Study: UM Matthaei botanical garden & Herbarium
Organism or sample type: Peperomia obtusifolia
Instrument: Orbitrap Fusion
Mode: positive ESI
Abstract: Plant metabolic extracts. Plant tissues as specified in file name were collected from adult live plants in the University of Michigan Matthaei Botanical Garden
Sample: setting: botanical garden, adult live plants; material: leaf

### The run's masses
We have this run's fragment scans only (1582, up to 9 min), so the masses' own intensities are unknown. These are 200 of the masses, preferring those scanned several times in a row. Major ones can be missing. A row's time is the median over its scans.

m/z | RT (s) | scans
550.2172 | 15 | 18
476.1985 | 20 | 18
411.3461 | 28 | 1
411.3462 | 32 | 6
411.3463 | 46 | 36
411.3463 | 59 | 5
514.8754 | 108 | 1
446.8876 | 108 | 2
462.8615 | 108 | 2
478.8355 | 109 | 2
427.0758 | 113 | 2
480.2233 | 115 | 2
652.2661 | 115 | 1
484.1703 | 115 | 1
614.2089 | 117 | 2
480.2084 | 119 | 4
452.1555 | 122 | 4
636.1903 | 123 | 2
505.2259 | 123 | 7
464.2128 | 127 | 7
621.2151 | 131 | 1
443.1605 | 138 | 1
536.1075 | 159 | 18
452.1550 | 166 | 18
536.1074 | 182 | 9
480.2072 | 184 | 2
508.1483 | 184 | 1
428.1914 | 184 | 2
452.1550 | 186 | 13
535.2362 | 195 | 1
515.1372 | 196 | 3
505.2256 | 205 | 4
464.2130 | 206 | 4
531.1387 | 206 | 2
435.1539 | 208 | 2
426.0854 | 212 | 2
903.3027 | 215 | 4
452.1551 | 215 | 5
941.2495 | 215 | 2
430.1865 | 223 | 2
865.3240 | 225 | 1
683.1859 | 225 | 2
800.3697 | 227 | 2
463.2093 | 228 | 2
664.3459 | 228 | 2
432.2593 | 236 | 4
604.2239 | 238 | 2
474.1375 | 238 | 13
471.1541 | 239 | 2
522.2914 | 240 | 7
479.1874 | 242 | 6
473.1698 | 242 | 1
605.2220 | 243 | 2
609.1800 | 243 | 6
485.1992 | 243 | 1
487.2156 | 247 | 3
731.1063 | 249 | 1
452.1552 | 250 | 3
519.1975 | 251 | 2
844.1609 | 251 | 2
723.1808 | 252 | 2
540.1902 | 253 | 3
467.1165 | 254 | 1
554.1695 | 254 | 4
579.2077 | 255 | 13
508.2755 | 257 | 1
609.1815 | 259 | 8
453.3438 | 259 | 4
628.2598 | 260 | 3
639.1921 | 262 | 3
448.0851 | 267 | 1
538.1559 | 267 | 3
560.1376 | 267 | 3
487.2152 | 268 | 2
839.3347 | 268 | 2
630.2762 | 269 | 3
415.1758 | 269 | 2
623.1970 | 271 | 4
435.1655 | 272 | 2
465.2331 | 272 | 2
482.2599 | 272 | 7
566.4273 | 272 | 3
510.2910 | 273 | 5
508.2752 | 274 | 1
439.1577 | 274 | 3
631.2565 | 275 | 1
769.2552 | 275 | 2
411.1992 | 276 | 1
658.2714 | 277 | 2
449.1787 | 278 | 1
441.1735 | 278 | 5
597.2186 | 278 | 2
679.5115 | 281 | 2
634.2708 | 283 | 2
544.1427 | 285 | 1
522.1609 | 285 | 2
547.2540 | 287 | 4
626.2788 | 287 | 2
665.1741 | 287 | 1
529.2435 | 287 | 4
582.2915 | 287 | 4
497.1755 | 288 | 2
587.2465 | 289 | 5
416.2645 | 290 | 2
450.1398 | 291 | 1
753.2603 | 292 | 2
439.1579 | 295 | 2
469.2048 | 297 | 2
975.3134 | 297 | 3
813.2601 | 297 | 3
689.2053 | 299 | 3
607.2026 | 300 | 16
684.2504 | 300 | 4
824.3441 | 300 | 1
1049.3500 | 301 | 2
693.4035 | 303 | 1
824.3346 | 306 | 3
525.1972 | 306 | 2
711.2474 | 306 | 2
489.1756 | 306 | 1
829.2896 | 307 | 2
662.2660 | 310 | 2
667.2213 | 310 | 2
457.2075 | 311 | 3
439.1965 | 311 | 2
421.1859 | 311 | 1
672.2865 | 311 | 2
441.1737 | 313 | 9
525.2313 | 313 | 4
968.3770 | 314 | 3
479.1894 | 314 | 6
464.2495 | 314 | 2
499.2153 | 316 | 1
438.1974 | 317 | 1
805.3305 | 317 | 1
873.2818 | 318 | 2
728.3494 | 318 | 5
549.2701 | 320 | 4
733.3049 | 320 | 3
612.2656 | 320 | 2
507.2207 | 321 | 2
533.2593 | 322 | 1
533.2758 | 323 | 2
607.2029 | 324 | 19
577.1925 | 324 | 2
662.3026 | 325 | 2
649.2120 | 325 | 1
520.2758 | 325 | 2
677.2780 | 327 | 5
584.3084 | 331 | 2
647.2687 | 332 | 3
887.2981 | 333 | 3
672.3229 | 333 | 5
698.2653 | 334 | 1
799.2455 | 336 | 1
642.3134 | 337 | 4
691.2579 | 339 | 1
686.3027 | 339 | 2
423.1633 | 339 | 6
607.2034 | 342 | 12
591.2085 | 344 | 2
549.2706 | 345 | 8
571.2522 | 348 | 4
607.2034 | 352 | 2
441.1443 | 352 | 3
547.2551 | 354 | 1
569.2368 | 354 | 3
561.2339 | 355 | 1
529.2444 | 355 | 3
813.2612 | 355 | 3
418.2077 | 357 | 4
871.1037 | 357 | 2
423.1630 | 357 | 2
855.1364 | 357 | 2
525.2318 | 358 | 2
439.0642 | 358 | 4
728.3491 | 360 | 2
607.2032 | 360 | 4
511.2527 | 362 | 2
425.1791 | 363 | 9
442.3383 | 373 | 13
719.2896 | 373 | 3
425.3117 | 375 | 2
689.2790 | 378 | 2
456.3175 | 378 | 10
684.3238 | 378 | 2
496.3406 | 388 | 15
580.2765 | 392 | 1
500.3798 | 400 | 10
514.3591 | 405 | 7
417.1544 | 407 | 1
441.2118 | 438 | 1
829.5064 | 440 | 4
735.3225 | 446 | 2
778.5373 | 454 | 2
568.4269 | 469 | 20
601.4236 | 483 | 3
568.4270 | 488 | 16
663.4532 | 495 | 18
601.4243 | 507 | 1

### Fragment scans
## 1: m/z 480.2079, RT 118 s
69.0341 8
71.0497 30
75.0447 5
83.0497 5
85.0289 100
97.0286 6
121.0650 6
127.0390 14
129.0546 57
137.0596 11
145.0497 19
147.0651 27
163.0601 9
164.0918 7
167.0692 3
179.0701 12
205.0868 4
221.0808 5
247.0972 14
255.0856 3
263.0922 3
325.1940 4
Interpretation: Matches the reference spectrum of Verbasoside. Formula C20H30O12, ion [M+NH4]+, structure OCC1OC(OCCc2ccc(O)c(O)c2)C(O)C(OC2OC(C)C(O)C(O)C2O)C1O. No standard was run, so an isomer is possible.
Fragment ions:
  m/z 263.0922 C14H15O5+
  m/z 247.0972 C14H15O4+
  m/z 221.0808 C12H13O4+
  m/z 179.0701 C10H11O3+
  m/z 147.0651 C6H11O4+
  m/z 145.0497 C6H9O4+
  m/z 137.0596 C8H9O2+
  m/z 129.0546 C6H9O3+
  m/z 127.0390 C6H7O3+
  m/z 97.0286 C5H5O2+
  m/z 85.0289 C4H5O2+
  m/z 83.0497 C5H7O+
  m/z 75.0447 C3H7O2+
  m/z 71.0497 C4H7O+
  m/z 69.0341 C4H5O+

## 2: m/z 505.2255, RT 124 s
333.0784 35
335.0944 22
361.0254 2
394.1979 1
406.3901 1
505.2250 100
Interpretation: C21H38NaO12+; most likely C21H38O12 as [M+Na]+. No structure assigned. Estimated probability 0.99.
Fragment ions:
  m/z 505.2250 precursor
  m/z 335.0944 C11H20NaO10+
  m/z 333.0784 C11H18NaO10+

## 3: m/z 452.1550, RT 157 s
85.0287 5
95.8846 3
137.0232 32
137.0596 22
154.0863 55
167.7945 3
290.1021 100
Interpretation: C21H26NO10+; most likely C21H25NO10 as [M+H]+. No structure assigned. Estimated probability 0.99. Class: Organooxygen compounds.
Fragment ions:
  m/z 290.1021 C15H16NO5+
  m/z 154.0863 C8H12NO2+
  m/z 137.0596 C8H9O2+
  m/z 137.0232 C7H5O3+
  m/z 85.0287 C4H5O2+

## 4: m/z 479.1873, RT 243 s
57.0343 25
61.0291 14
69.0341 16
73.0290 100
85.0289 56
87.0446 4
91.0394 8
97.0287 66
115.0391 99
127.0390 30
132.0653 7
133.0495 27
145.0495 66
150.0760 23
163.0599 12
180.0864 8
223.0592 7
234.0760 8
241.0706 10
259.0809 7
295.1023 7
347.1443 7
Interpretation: C19H27NO12, seen as [M+NH4]+. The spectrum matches Thalictricoside, C1(COC2OCC(O)C(O)C2O)OC(Oc2ccc(CC[N+](=O)[O-])cc2)C(O)C(O)C1O (MSI level 2). A positional isomer or stereoisomer could give the same spectrum.
Fragment ions:
  m/z 347.1443 C14H23N2O8+
  m/z 295.1023 C11H19O9+
  m/z 259.0809 C11H15O7+
  m/z 241.0706 C11H13O6+
  m/z 234.0760 C12H12NO4+
  m/z 223.0592 C11H11O5+
  m/z 180.0864 C6H14NO5+
  m/z 163.0599 C6H11O5+
  m/z 150.0760 C5H12NO4+
  m/z 145.0495 C6H9O4+
  m/z 133.0495 C5H9O4+
  m/z 132.0653 C5H10NO3+
  m/z 127.0390 C6H7O3+
  m/z 115.0391 C5H7O3+
  m/z 97.0287 C5H5O2+
  m/z 91.0394 C3H7O3+
  m/z 87.0446 C4H7O2+
  m/z 85.0289 C4H5O2+
  m/z 73.0290 C3H5O2+
  m/z 69.0341 C4H5O+
  m/z 61.0291 C2H5O2+
  m/z 57.0343 C3H5O+

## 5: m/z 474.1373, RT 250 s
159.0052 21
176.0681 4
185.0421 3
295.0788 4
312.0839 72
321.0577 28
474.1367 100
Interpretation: C21H25NNaO10+; most likely C21H25NO10 as [M+Na]+. No structure assigned. Estimated probability 0.98.
Fragment ions:
  m/z 474.1367 precursor
  m/z 321.0577 C13H14NaO8+
  m/z 312.0839 C15H15NNaO5+
  m/z 295.0788 C12H16NaO7+
  m/z 176.0681 C8H11NNaO2+
  m/z 159.0052 C7H4NaO3+
Candidates for C21H25NO10 [M+Na]+, with the chance of each:
  O=C(NCCc1ccc(O)c(O)c1)c1c(O)cccc1OC1OC(CO)C(O)C(O)C1O (in silico) (0.16)
  something else (0.84)

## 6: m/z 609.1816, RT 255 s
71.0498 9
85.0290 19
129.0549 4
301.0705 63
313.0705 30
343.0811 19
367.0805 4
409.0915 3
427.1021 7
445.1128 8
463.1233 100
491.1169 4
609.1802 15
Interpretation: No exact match. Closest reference: Icariin, COc1ccc(-c2oc3c(CC=C(C)C)c(OC4OC(CO)C(O)C(O)C4O)cc(O)c3c(=O)c2OC2OC(C)C(O)C(O)C2O)cc1 ([M+H]+ 677.2440), shifted by -68.0626 (-C5H8). 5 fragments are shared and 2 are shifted. Formula C28H32O15, [M+H]+. The scaffold is a hypothesis.
Fragment ions:
  m/z 609.1802 precursor
  m/z 463.1233 C22H23O11+
  m/z 313.0705 C17H13O6+
  m/z 301.0705 C16H13O6+
  m/z 129.0549 C6H9O3+
  m/z 85.0290 C4H5O2+
  m/z 71.0498 C4H7O+

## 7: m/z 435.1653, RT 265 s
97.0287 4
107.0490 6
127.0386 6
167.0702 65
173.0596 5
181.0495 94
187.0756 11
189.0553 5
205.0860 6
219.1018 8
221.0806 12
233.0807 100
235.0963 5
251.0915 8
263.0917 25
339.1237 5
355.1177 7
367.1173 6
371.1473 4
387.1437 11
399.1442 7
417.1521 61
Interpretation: [M+H]+ of C22H26O9; a weak lead is Ciwujiatone, COc1cc(C(=O)C2COC(c3cc(OC)c(O)c(OC)c3)C2CO)cc(OC)c1O or something close to it. Estimated probability 0.52. Class: Furanoid lignans.
Fragment ions:
  m/z 399.1442 C22H23O7+ (2 H2O lost)
  m/z 387.1437 C21H23O7+ (CH4O2 lost)
  m/z 371.1473 C21H23O6+ (CH2O2 + H2O lost)
  m/z 367.1173 C21H19O6+
  m/z 355.1177 C20H19O6+
  m/z 339.1237 C20H19O5+
  m/z 263.0917 C14H15O5+
  m/z 251.0915 C13H15O5+
  m/z 235.0963 C13H15O4+
  m/z 233.0807 C13H13O4+
  m/z 221.0806 C12H13O4+
  m/z 219.1018 C13H15O3+
  m/z 205.0860 C12H13O3+
  m/z 189.0553 C11H9O3+
  m/z 187.0756 C12H11O2+
  m/z 181.0495 C9H9O4+
  m/z 173.0596 C11H9O2+
  m/z 167.0702 C9H11O3+
  m/z 127.0386 C6H7O3+
  m/z 107.0490 C7H7O+
  m/z 97.0287 C5H5O2+
Candidates for C22H26O9 [M+H]+, with the chance of each:
  Ciwujiatone, COc1cc(C(=O)C2COC(c3cc(OC)c(O)c(OC)c3)C2CO)cc(OC)c1O (0.38)
  COc1cc(C2OCC3C2COC3(O)c2cc(OC)c(O)c(OC)c2)cc(OC)c1O (in silico) (0.03)
  something else (0.59)

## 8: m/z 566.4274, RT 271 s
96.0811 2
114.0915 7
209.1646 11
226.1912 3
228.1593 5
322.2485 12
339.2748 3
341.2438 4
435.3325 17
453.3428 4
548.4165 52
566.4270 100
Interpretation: [M+H]+ of C30H55N5O5; best candidate, uncertain: O=C1CCCCCNC(=O)CCCCCNC(=O)CCCCCNC(=O)CCCCCNC(=O)CCCCCN1. Estimated probability 0.58.
Fragment ions:
  m/z 566.4270 precursor
  m/z 548.4165 C30H54N5O4+ (H2O lost)
  m/z 453.3428 C24H45N4O4+
  m/z 435.3325 C24H43N4O3+
  m/z 341.2438 C18H33N2O4+
  m/z 339.2748 C18H35N4O2+
  m/z 322.2485 C18H32N3O2+
  m/z 228.1593 C12H22NO3+
  m/z 226.1912 C12H24N3O+
  m/z 209.1646 C12H21N2O+
  m/z 114.0915 C6H12NO+
Candidates for C30H55N5O5 [M+H]+, with the chance of each:
  O=C1CCCCCNC(=O)CCCCCNC(=O)CCCCCNC(=O)CCCCCNC(=O)CCCCCN1 (0.58)
  something else (0.42)

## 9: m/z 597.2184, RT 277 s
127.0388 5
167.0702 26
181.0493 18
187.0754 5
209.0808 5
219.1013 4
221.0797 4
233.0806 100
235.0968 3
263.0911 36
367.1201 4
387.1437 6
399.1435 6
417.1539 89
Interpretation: [M+H]+ of C28H36O14; a weak lead is COc1cc(C(=O)C2COC(c3cc(OC)c(OC4OC(CO)C(O)C(O)C4O)c(OC)c3)C2CO)cc(OC)c1O or something close to it. Estimated probability 0.52.
Fragment ions:
  m/z 417.1539 C22H25O8+
  m/z 399.1435 C22H23O7+
  m/z 387.1437 C21H23O7+
  m/z 263.0911 C14H15O5+
  m/z 233.0806 C13H13O4+
  m/z 209.0808 C11H13O4+
  m/z 187.0754 C12H11O2+
  m/z 181.0493 C9H9O4+
  m/z 167.0702 C9H11O3+
  m/z 127.0388 C6H7O3+

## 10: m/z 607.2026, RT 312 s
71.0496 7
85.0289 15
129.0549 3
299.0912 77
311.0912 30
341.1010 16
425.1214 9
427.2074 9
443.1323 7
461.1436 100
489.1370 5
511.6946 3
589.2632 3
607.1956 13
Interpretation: Likely embinin, COc1ccc(-c2cc(=O)c3c(O)c(C4OC(CO)C(O)C(O)C4OC4OC(C)C(O)C(O)C4O)c(OC)cc3o2)cc1 or a close isomer (C29H34O14, [M+H]+). Estimated probability 0.80.
Fragment ions:
  m/z 607.1956 precursor
  m/z 489.1370 C24H25O11+
  m/z 461.1436 C23H25O10+
  m/z 443.1323 C23H23O9+
  m/z 425.1214 C23H21O8+
  m/z 341.1010 C19H17O6+
  m/z 311.0912 C18H15O5+
  m/z 299.0912 C17H15O5+
  m/z 85.0289 C4H5O2+
  m/z 71.0496 C4H7O+

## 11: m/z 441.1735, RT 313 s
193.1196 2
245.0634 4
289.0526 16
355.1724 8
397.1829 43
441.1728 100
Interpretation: C19H30NaO10+; most likely C19H30O10 as [M+Na]+. No structure assigned. Estimated probability 0.98.
Fragment ions:
  m/z 441.1728 precursor
  m/z 397.1829 C18H30NaO8+ (CO2 lost)
  m/z 355.1724 C16H28NaO7+ (C3H2O3 lost)
  m/z 289.0526 C9H14NaO9+
  m/z 245.0634 C8H14NaO7+

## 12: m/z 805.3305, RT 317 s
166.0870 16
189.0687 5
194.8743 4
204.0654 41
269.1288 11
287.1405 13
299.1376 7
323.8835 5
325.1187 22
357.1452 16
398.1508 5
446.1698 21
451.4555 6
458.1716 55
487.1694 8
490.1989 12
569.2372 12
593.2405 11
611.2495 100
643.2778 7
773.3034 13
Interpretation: C41H48N4O13, [M+H]+: Ep-PxB-5 or an isomer (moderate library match). C=CC1=C(C)C(=Cc2[nH]c(C3c4[nH]c(Cc5[nH]c(C=O)c(C)c5CCOC5OC(CO)C(O)C(O)C5O)c(C)c4C(=O)C3C(=O)OC)c(CCC(=O)O)c2C)NC1=O.
Fragment ions:
  m/z 773.3034 C40H45N4O12+ (CH4O lost)
  m/z 643.2778 C35H39N4O8+
  m/z 458.1716 C26H24N3O5+
  m/z 446.1698 C25H24N3O5+
  m/z 398.1508 C24H20N3O3+
  m/z 357.1452 C19H21N2O5+
  m/z 325.1187 C18H17N2O4+
  m/z 299.1376 C17H19N2O3+
  m/z 287.1405 C16H19N2O3+
  m/z 269.1288 C16H17N2O2+
  m/z 204.0654 C11H10NO3+
  m/z 166.0870 C9H12NO2+

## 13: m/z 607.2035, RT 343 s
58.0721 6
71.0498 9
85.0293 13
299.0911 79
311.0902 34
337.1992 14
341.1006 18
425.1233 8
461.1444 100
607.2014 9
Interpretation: Likely embinin, COc1ccc(-c2cc(=O)c3c(O)c(C4OC(CO)C(O)C(O)C4OC4OC(C)C(O)C(O)C4O)c(OC)cc3o2)cc1 or a close isomer (C29H34O14, [M+H]+). Estimated probability 0.80.
Fragment ions:
  m/z 607.2014 precursor
  m/z 461.1444 C23H25O10+
  m/z 425.1233 C23H21O8+
  m/z 341.1006 C19H17O6+
  m/z 337.1992 C19H29O5+
  m/z 311.0902 C18H15O5+
  m/z 299.0911 C17H15O5+
  m/z 85.0293 C4H5O2+
  m/z 71.0498 C4H7O+

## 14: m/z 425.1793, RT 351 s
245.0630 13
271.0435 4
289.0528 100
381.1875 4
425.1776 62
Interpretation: C19H30NaO9+; most likely C19H30O9 as [M+Na]+. No structure assigned. Estimated probability 0.99.
Fragment ions:
  m/z 425.1776 precursor
  m/z 381.1875 C18H30NaO7+ (CO2 lost)
  m/z 289.0528 C9H14NaO9+
  m/z 245.0630 C8H14NaO7+

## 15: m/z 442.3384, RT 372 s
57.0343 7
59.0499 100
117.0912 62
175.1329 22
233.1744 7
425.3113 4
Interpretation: Likely PPG (7), CC(O)COC(C)COC(C)COC(C)COC(C)COC(C)COC(C)CO (C21H44O8, [M+NH4]+). Estimated probability 0.86.
Fragment ions:
  m/z 425.3113 C21H45O8+ (NH3 lost)
  m/z 233.1744 C12H25O4+
  m/z 175.1329 C9H19O3+
  m/z 117.0912 C6H13O2+
  m/z 59.0499 C3H7O+
  m/z 57.0343 C3H5O+
Candidates for C21H44O8 [M+NH4]+, with the chance of each:
  PPG (7), CC(O)COC(C)COC(C)COC(C)COC(C)COC(C)COC(C)CO (0.86)
  CC(O)COCC(C)OCC(C)OCC(C)OCC(C)OCC(C)OCC(C)O (0.03)
  something else (0.11)

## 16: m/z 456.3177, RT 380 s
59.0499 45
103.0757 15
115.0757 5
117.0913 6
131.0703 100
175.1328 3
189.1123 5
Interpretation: C21H46NO9+; most likely C21H42O9 as [M+NH4]+. No structure assigned. Estimated probability 0.99.
Fragment ions:
  m/z 189.1123 C9H17O4+
  m/z 131.0703 C6H11O3+
  m/z 117.0913 C6H13O2+
  m/z 115.0757 C6H11O2+
  m/z 103.0757 C5H11O2+
  m/z 59.0499 C3H7O+
Candidates for C21H42O9 [M+NH4]+, with the chance of each:
  CC(O)COC(C)COC(C)COC(C)COC(C)COC(C)COC(C)C(=O)O (in silico) (0.15)
  CC(O)COC(C)COC(C)COC(C)COC(C)COC(C)COCCC(=O)O (0.05)
  something else (0.80)

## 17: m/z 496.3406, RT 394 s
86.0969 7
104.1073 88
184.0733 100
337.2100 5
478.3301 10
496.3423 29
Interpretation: Level 3: LPC 16:0 | C24H50NO7P | [M+H]+. Branching and the place of the chain on the backbone are not determined.
Fragment ions:
  m/z 496.3423 precursor
  m/z 478.3301 C24H49NO6P+ (H2O lost)
  m/z 184.0733 C5H15NO4P+
  m/z 104.1073 C5H14NO+
  m/z 86.0969 C5H12N+

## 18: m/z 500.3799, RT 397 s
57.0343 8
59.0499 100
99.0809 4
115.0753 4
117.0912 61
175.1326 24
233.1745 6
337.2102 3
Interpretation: Likely PPG (8), CC(O)COC(C)COC(C)COC(C)COC(C)COC(C)COC(C)COC(C)CO (C24H50O9, [M+NH4]+). Estimated probability 0.72.
Fragment ions:
  m/z 233.1745 C12H25O4+
  m/z 175.1326 C9H19O3+
  m/z 117.0912 C6H13O2+
  m/z 115.0753 C6H11O2+
  m/z 59.0499 C3H7O+
  m/z 57.0343 C3H5O+
Candidates for C24H50O9 [M+NH4]+, with the chance of each:
  PPG (8), CC(O)COC(C)COC(C)COC(C)COC(C)COC(C)COC(C)COC(C)CO (0.72)
  CC(O)COC(C)COC(C)COC(C)COCC(C)OCC(C)OCC(C)OCC(C)O (0.06)
  something else (0.22)

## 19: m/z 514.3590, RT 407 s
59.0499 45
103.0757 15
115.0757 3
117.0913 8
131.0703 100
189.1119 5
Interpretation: C24H52NO10+; most likely C24H48O10 as [M+NH4]+. No structure assigned. Estimated probability 0.98.
Fragment ions:
  m/z 189.1119 C9H17O4+
  m/z 131.0703 C6H11O3+
  m/z 117.0913 C6H13O2+
  m/z 103.0757 C5H11O2+
  m/z 59.0499 C3H7O+
Candidates for C24H48O10 [M+NH4]+, with the chance of each:
  CC(O)COC(C)COC(C)COC(C)COC(C)COC(C)COC(C)COC(C)C(=O)O (in silico) (0.16)
  CC(O)COC(C)COC(C)COC(C)C(=O)OC(C)COC(C)COC(C)COC(C)CO (0.08)
  CC(O)COC(C)COC(C)COC(C)COC(C)COC(C)COC(C)COCCC(=O)O (0.04)
  something else (0.72)

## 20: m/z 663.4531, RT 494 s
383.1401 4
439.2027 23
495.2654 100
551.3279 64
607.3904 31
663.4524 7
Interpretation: [M+H]+ of Tris(2,4-di-tert-butylphenyl)phosphate (C42H63O4P); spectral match. CC(C)(C)c1ccc(OP(=O)(Oc2ccc(C(C)(C)C)cc2C(C)(C)C)Oc2ccc(C(C)(C)C)cc2C(C)(C)C)c(C(C)(C)C)c1.
Fragment ions:
  m/z 663.4524 precursor
  m/z 607.3904 C38H56O4P+ (C4H8 lost)
  m/z 551.3279 C34H48O4P+
  m/z 495.2654 C30H40O4P+
  m/z 439.2027 C26H32O4P+
  m/z 383.1401 C22H24O4P+

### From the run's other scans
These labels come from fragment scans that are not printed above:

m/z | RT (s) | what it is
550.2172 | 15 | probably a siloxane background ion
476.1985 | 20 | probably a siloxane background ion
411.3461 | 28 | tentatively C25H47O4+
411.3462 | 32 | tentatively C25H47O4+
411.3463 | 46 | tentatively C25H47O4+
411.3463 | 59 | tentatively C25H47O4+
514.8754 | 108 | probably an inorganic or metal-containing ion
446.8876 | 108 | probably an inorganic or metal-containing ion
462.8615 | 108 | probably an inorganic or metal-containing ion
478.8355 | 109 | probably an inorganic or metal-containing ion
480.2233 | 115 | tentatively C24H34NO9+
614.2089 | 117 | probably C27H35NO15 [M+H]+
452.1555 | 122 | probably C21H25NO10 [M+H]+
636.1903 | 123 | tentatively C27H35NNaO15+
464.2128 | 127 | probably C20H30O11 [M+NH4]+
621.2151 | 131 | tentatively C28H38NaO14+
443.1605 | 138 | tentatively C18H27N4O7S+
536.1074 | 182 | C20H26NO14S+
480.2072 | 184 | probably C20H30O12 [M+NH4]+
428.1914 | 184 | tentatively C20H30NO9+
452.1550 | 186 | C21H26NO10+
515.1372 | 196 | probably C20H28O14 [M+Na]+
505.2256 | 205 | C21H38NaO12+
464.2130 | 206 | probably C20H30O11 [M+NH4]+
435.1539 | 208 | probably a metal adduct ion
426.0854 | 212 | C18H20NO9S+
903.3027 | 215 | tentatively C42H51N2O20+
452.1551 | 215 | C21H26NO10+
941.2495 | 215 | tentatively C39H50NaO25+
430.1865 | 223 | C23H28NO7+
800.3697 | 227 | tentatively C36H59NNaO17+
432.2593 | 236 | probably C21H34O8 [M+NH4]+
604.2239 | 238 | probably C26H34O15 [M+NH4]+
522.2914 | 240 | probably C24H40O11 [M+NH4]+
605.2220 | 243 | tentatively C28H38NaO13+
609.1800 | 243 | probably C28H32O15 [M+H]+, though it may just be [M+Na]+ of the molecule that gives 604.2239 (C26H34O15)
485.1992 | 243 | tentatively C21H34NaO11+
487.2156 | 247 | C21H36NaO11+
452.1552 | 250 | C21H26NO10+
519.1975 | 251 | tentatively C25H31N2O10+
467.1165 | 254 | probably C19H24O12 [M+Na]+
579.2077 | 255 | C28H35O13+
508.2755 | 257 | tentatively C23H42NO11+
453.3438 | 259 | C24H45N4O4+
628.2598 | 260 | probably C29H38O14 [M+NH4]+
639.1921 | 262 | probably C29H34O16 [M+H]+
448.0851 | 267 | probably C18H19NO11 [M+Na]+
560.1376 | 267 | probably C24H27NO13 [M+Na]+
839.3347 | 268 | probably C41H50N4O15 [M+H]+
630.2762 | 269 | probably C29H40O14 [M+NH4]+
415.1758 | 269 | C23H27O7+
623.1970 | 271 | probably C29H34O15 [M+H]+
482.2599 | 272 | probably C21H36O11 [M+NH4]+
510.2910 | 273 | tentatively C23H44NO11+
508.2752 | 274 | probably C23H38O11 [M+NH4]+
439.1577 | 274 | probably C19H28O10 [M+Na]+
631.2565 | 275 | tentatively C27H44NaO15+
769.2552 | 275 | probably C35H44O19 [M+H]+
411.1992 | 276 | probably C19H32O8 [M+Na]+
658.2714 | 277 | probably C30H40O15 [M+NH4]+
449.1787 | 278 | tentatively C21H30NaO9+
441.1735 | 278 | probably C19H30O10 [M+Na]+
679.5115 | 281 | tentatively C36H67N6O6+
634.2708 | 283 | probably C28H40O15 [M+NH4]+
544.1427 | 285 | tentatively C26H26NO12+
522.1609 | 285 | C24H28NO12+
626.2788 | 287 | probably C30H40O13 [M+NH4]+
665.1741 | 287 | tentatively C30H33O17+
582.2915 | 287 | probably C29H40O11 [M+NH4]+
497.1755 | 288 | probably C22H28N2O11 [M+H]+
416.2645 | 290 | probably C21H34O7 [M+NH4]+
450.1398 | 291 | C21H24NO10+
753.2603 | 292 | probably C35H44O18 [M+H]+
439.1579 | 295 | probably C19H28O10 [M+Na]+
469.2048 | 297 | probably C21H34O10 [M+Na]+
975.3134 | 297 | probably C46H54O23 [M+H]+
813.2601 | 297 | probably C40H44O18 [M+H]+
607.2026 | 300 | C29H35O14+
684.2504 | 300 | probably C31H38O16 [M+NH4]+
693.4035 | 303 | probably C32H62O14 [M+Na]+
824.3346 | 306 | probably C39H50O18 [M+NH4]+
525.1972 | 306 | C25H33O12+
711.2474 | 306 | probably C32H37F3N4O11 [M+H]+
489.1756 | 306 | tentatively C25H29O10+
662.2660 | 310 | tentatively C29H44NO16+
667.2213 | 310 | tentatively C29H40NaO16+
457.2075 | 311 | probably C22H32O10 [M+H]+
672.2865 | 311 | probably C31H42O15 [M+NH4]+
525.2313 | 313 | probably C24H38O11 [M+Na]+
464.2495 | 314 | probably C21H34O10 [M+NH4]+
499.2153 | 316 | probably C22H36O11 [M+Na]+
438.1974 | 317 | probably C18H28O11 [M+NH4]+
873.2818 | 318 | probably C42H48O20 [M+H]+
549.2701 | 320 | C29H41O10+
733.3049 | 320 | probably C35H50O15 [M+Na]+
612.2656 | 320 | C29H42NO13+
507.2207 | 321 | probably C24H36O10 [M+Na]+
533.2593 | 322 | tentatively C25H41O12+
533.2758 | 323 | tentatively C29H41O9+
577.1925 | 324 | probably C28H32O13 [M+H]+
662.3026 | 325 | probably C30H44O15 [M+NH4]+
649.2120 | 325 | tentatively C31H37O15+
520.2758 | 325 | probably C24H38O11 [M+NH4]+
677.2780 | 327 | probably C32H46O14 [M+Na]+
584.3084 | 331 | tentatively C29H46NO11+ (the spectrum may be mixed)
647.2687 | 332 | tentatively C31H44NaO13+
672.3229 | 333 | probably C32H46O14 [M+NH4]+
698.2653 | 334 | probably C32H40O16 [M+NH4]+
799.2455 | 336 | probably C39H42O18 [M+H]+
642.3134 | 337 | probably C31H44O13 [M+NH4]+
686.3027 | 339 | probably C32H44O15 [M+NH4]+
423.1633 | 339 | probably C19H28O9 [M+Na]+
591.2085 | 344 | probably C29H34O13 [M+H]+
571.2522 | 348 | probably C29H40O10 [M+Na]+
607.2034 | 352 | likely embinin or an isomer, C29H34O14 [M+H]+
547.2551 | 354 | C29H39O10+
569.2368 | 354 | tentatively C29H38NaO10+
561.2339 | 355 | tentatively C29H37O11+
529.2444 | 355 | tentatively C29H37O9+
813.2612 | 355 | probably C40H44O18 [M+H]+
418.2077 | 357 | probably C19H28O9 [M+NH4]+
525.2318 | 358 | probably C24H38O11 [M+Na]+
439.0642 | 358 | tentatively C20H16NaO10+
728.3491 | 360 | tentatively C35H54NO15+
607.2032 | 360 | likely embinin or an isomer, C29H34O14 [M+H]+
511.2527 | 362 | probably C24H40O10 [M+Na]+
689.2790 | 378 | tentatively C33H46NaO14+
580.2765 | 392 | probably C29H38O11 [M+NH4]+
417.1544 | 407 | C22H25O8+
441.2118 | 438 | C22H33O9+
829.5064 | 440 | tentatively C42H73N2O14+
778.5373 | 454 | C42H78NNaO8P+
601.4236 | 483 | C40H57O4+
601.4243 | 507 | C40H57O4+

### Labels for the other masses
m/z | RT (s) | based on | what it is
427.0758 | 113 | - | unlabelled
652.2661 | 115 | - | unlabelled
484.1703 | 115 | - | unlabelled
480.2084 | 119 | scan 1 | putatively Verbasoside or an isomer, C20H30O12 [M+NH4]+
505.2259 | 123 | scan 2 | probably C21H38O12 [M+Na]+
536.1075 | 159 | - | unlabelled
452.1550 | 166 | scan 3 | probably C21H25NO10 [M+H]+
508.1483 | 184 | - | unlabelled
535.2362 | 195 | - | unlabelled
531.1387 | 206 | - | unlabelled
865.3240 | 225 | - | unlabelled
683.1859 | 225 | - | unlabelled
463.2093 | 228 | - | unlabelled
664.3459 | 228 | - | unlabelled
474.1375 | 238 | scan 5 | probably C21H25NO10 [M+Na]+
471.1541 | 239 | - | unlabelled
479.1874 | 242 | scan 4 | putatively Thalictricoside or an isomer, C19H27NO12 [M+NH4]+
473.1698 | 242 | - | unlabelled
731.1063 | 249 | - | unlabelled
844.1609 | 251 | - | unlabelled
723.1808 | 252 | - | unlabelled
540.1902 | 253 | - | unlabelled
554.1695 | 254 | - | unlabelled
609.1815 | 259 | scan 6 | probably C28H32O15 [M+H]+
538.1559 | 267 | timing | probably [M+H]+ of the molecule that gives 560.1376 (C24H27NO13)
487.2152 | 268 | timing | probably [M+Na]+ of the molecule that gives 482.2599 (C21H36O11)
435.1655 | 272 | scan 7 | tentatively Ciwujiatone or an isomer, C22H26O9 [M+H]+
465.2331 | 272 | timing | probably [M+H]+ of the molecule that gives 482.2599 (C21H36O11)
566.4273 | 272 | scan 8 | tentatively O=C1CCCCCNC(=O)CCCCCNC(=O)CCCCCNC(=O)CCCCCNC(=O)CCCCCN1, C30H55N5O5 [M+H]+, usually a lab contaminant
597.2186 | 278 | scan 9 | tentatively COc1cc(C(=O)C2COC(c3cc(OC)c(OC4OC(CO)C(O)C(O)C4O)c(OC)c3)C2CO)cc(OC)c1O or an isomer, C28H36O14 [M+H]+
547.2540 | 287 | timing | probably [M+H-H2O]+ of the molecule that gives 582.2915 (C29H40O11)
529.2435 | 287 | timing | probably [M+H-2H2O]+ of the molecule that gives 582.2915 (C29H40O11)
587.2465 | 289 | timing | probably [M+Na]+ of the molecule that gives 582.2915 (C29H40O11)
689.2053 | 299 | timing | probably [M+Na]+ of the molecule that gives 684.2504 (C31H38O16)
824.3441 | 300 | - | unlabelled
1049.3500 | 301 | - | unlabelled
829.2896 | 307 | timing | probably [M+Na]+ of the molecule that gives 824.3346 (C39H50O18)
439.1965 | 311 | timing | probably [M+H-H2O]+ of the molecule that gives 457.2075 (C22H32O10)
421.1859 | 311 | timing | probably [M+H-2H2O]+ of the molecule that gives 457.2075 (C22H32O10)
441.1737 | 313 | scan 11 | probably C19H30O10 [M+Na]+
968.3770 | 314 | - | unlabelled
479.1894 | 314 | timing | probably [M+Na]+ of the molecule that gives 457.2075 (C22H32O10)
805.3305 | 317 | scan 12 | tentatively Ep-PxB-5 or an isomer, C41H48N4O13 [M+H]+
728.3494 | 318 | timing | probably [M+NH4]+ of the molecule that gives 733.3049 (C35H50O15)
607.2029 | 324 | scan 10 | likely embinin or an isomer, C29H34O14 [M+H]+
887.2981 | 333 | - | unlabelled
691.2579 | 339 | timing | probably [M+Na]+ of the molecule that gives 686.3027 (C32H44O15)
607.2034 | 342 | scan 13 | likely embinin or an isomer, C29H34O14 [M+H]+
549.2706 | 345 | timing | probably [M+H]+ of the molecule that gives 571.2522 (C29H40O10)
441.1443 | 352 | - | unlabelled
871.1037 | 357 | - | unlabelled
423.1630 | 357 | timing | probably [M+Na]+ of the molecule that gives 418.2077 (C19H28O9)
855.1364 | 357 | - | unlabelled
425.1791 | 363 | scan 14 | probably C19H30O9 [M+Na]+
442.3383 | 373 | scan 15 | likely PPG (7), C21H44O8 [M+NH4]+, usually a lab contaminant
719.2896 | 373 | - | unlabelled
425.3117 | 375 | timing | probably [M+H]+ of the molecule that gives 442.3383 (likely PPG (7)), usually a lab contaminant
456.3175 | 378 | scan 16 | probably C21H42O9 [M+NH4]+
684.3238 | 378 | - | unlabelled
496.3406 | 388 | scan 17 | LPC 16:0, C24H50NO7P [M+H]+
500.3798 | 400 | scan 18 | likely PPG (8), C24H50O9 [M+NH4]+, usually a lab contaminant
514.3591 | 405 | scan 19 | probably C24H48O10 [M+NH4]+
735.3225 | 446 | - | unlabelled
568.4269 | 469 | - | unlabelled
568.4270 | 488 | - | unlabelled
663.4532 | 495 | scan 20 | putatively Tris(2,4-di-tert-butylphenyl)phosphate, C42H63O4P [M+H]+, usually a lab contaminant

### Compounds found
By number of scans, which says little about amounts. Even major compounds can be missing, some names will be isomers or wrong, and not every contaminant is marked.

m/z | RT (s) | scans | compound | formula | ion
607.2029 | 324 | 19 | likely embinin or an isomer | C29H34O14 | [M+H]+
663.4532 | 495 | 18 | putatively Tris(2,4-di-tert-butylphenyl)phosphate, usually a lab contaminant | C42H63O4P | [M+H]+
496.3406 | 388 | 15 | LPC 16:0 | C24H50NO7P | [M+H]+
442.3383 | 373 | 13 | likely PPG (7), usually a lab contaminant | C21H44O8 | [M+NH4]+
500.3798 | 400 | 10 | likely PPG (8), usually a lab contaminant | C24H50O9 | [M+NH4]+
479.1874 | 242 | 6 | putatively Thalictricoside or an isomer | C19H27NO12 | [M+NH4]+
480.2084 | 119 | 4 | putatively Verbasoside or an isomer | C20H30O12 | [M+NH4]+
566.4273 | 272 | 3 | tentatively O=C1CCCCCNC(=O)CCCCCNC(=O)CCCCCNC(=O)CCCCCNC(=O)CCCCCN1, usually a lab contaminant | C30H55N5O5 | [M+H]+
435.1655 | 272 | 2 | tentatively Ciwujiatone or an isomer | C22H26O9 | [M+H]+
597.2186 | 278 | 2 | tentatively COc1cc(C(=O)C2COC(c3cc(OC)c(OC4OC(CO)C(O)C(O)C4O)c(OC)c3)C2CO)cc(OC)c1O or an isomer | C28H36O14 | [M+H]+
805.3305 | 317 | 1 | tentatively Ep-PxB-5 or an isomer | C41H48N4O13 | [M+H]+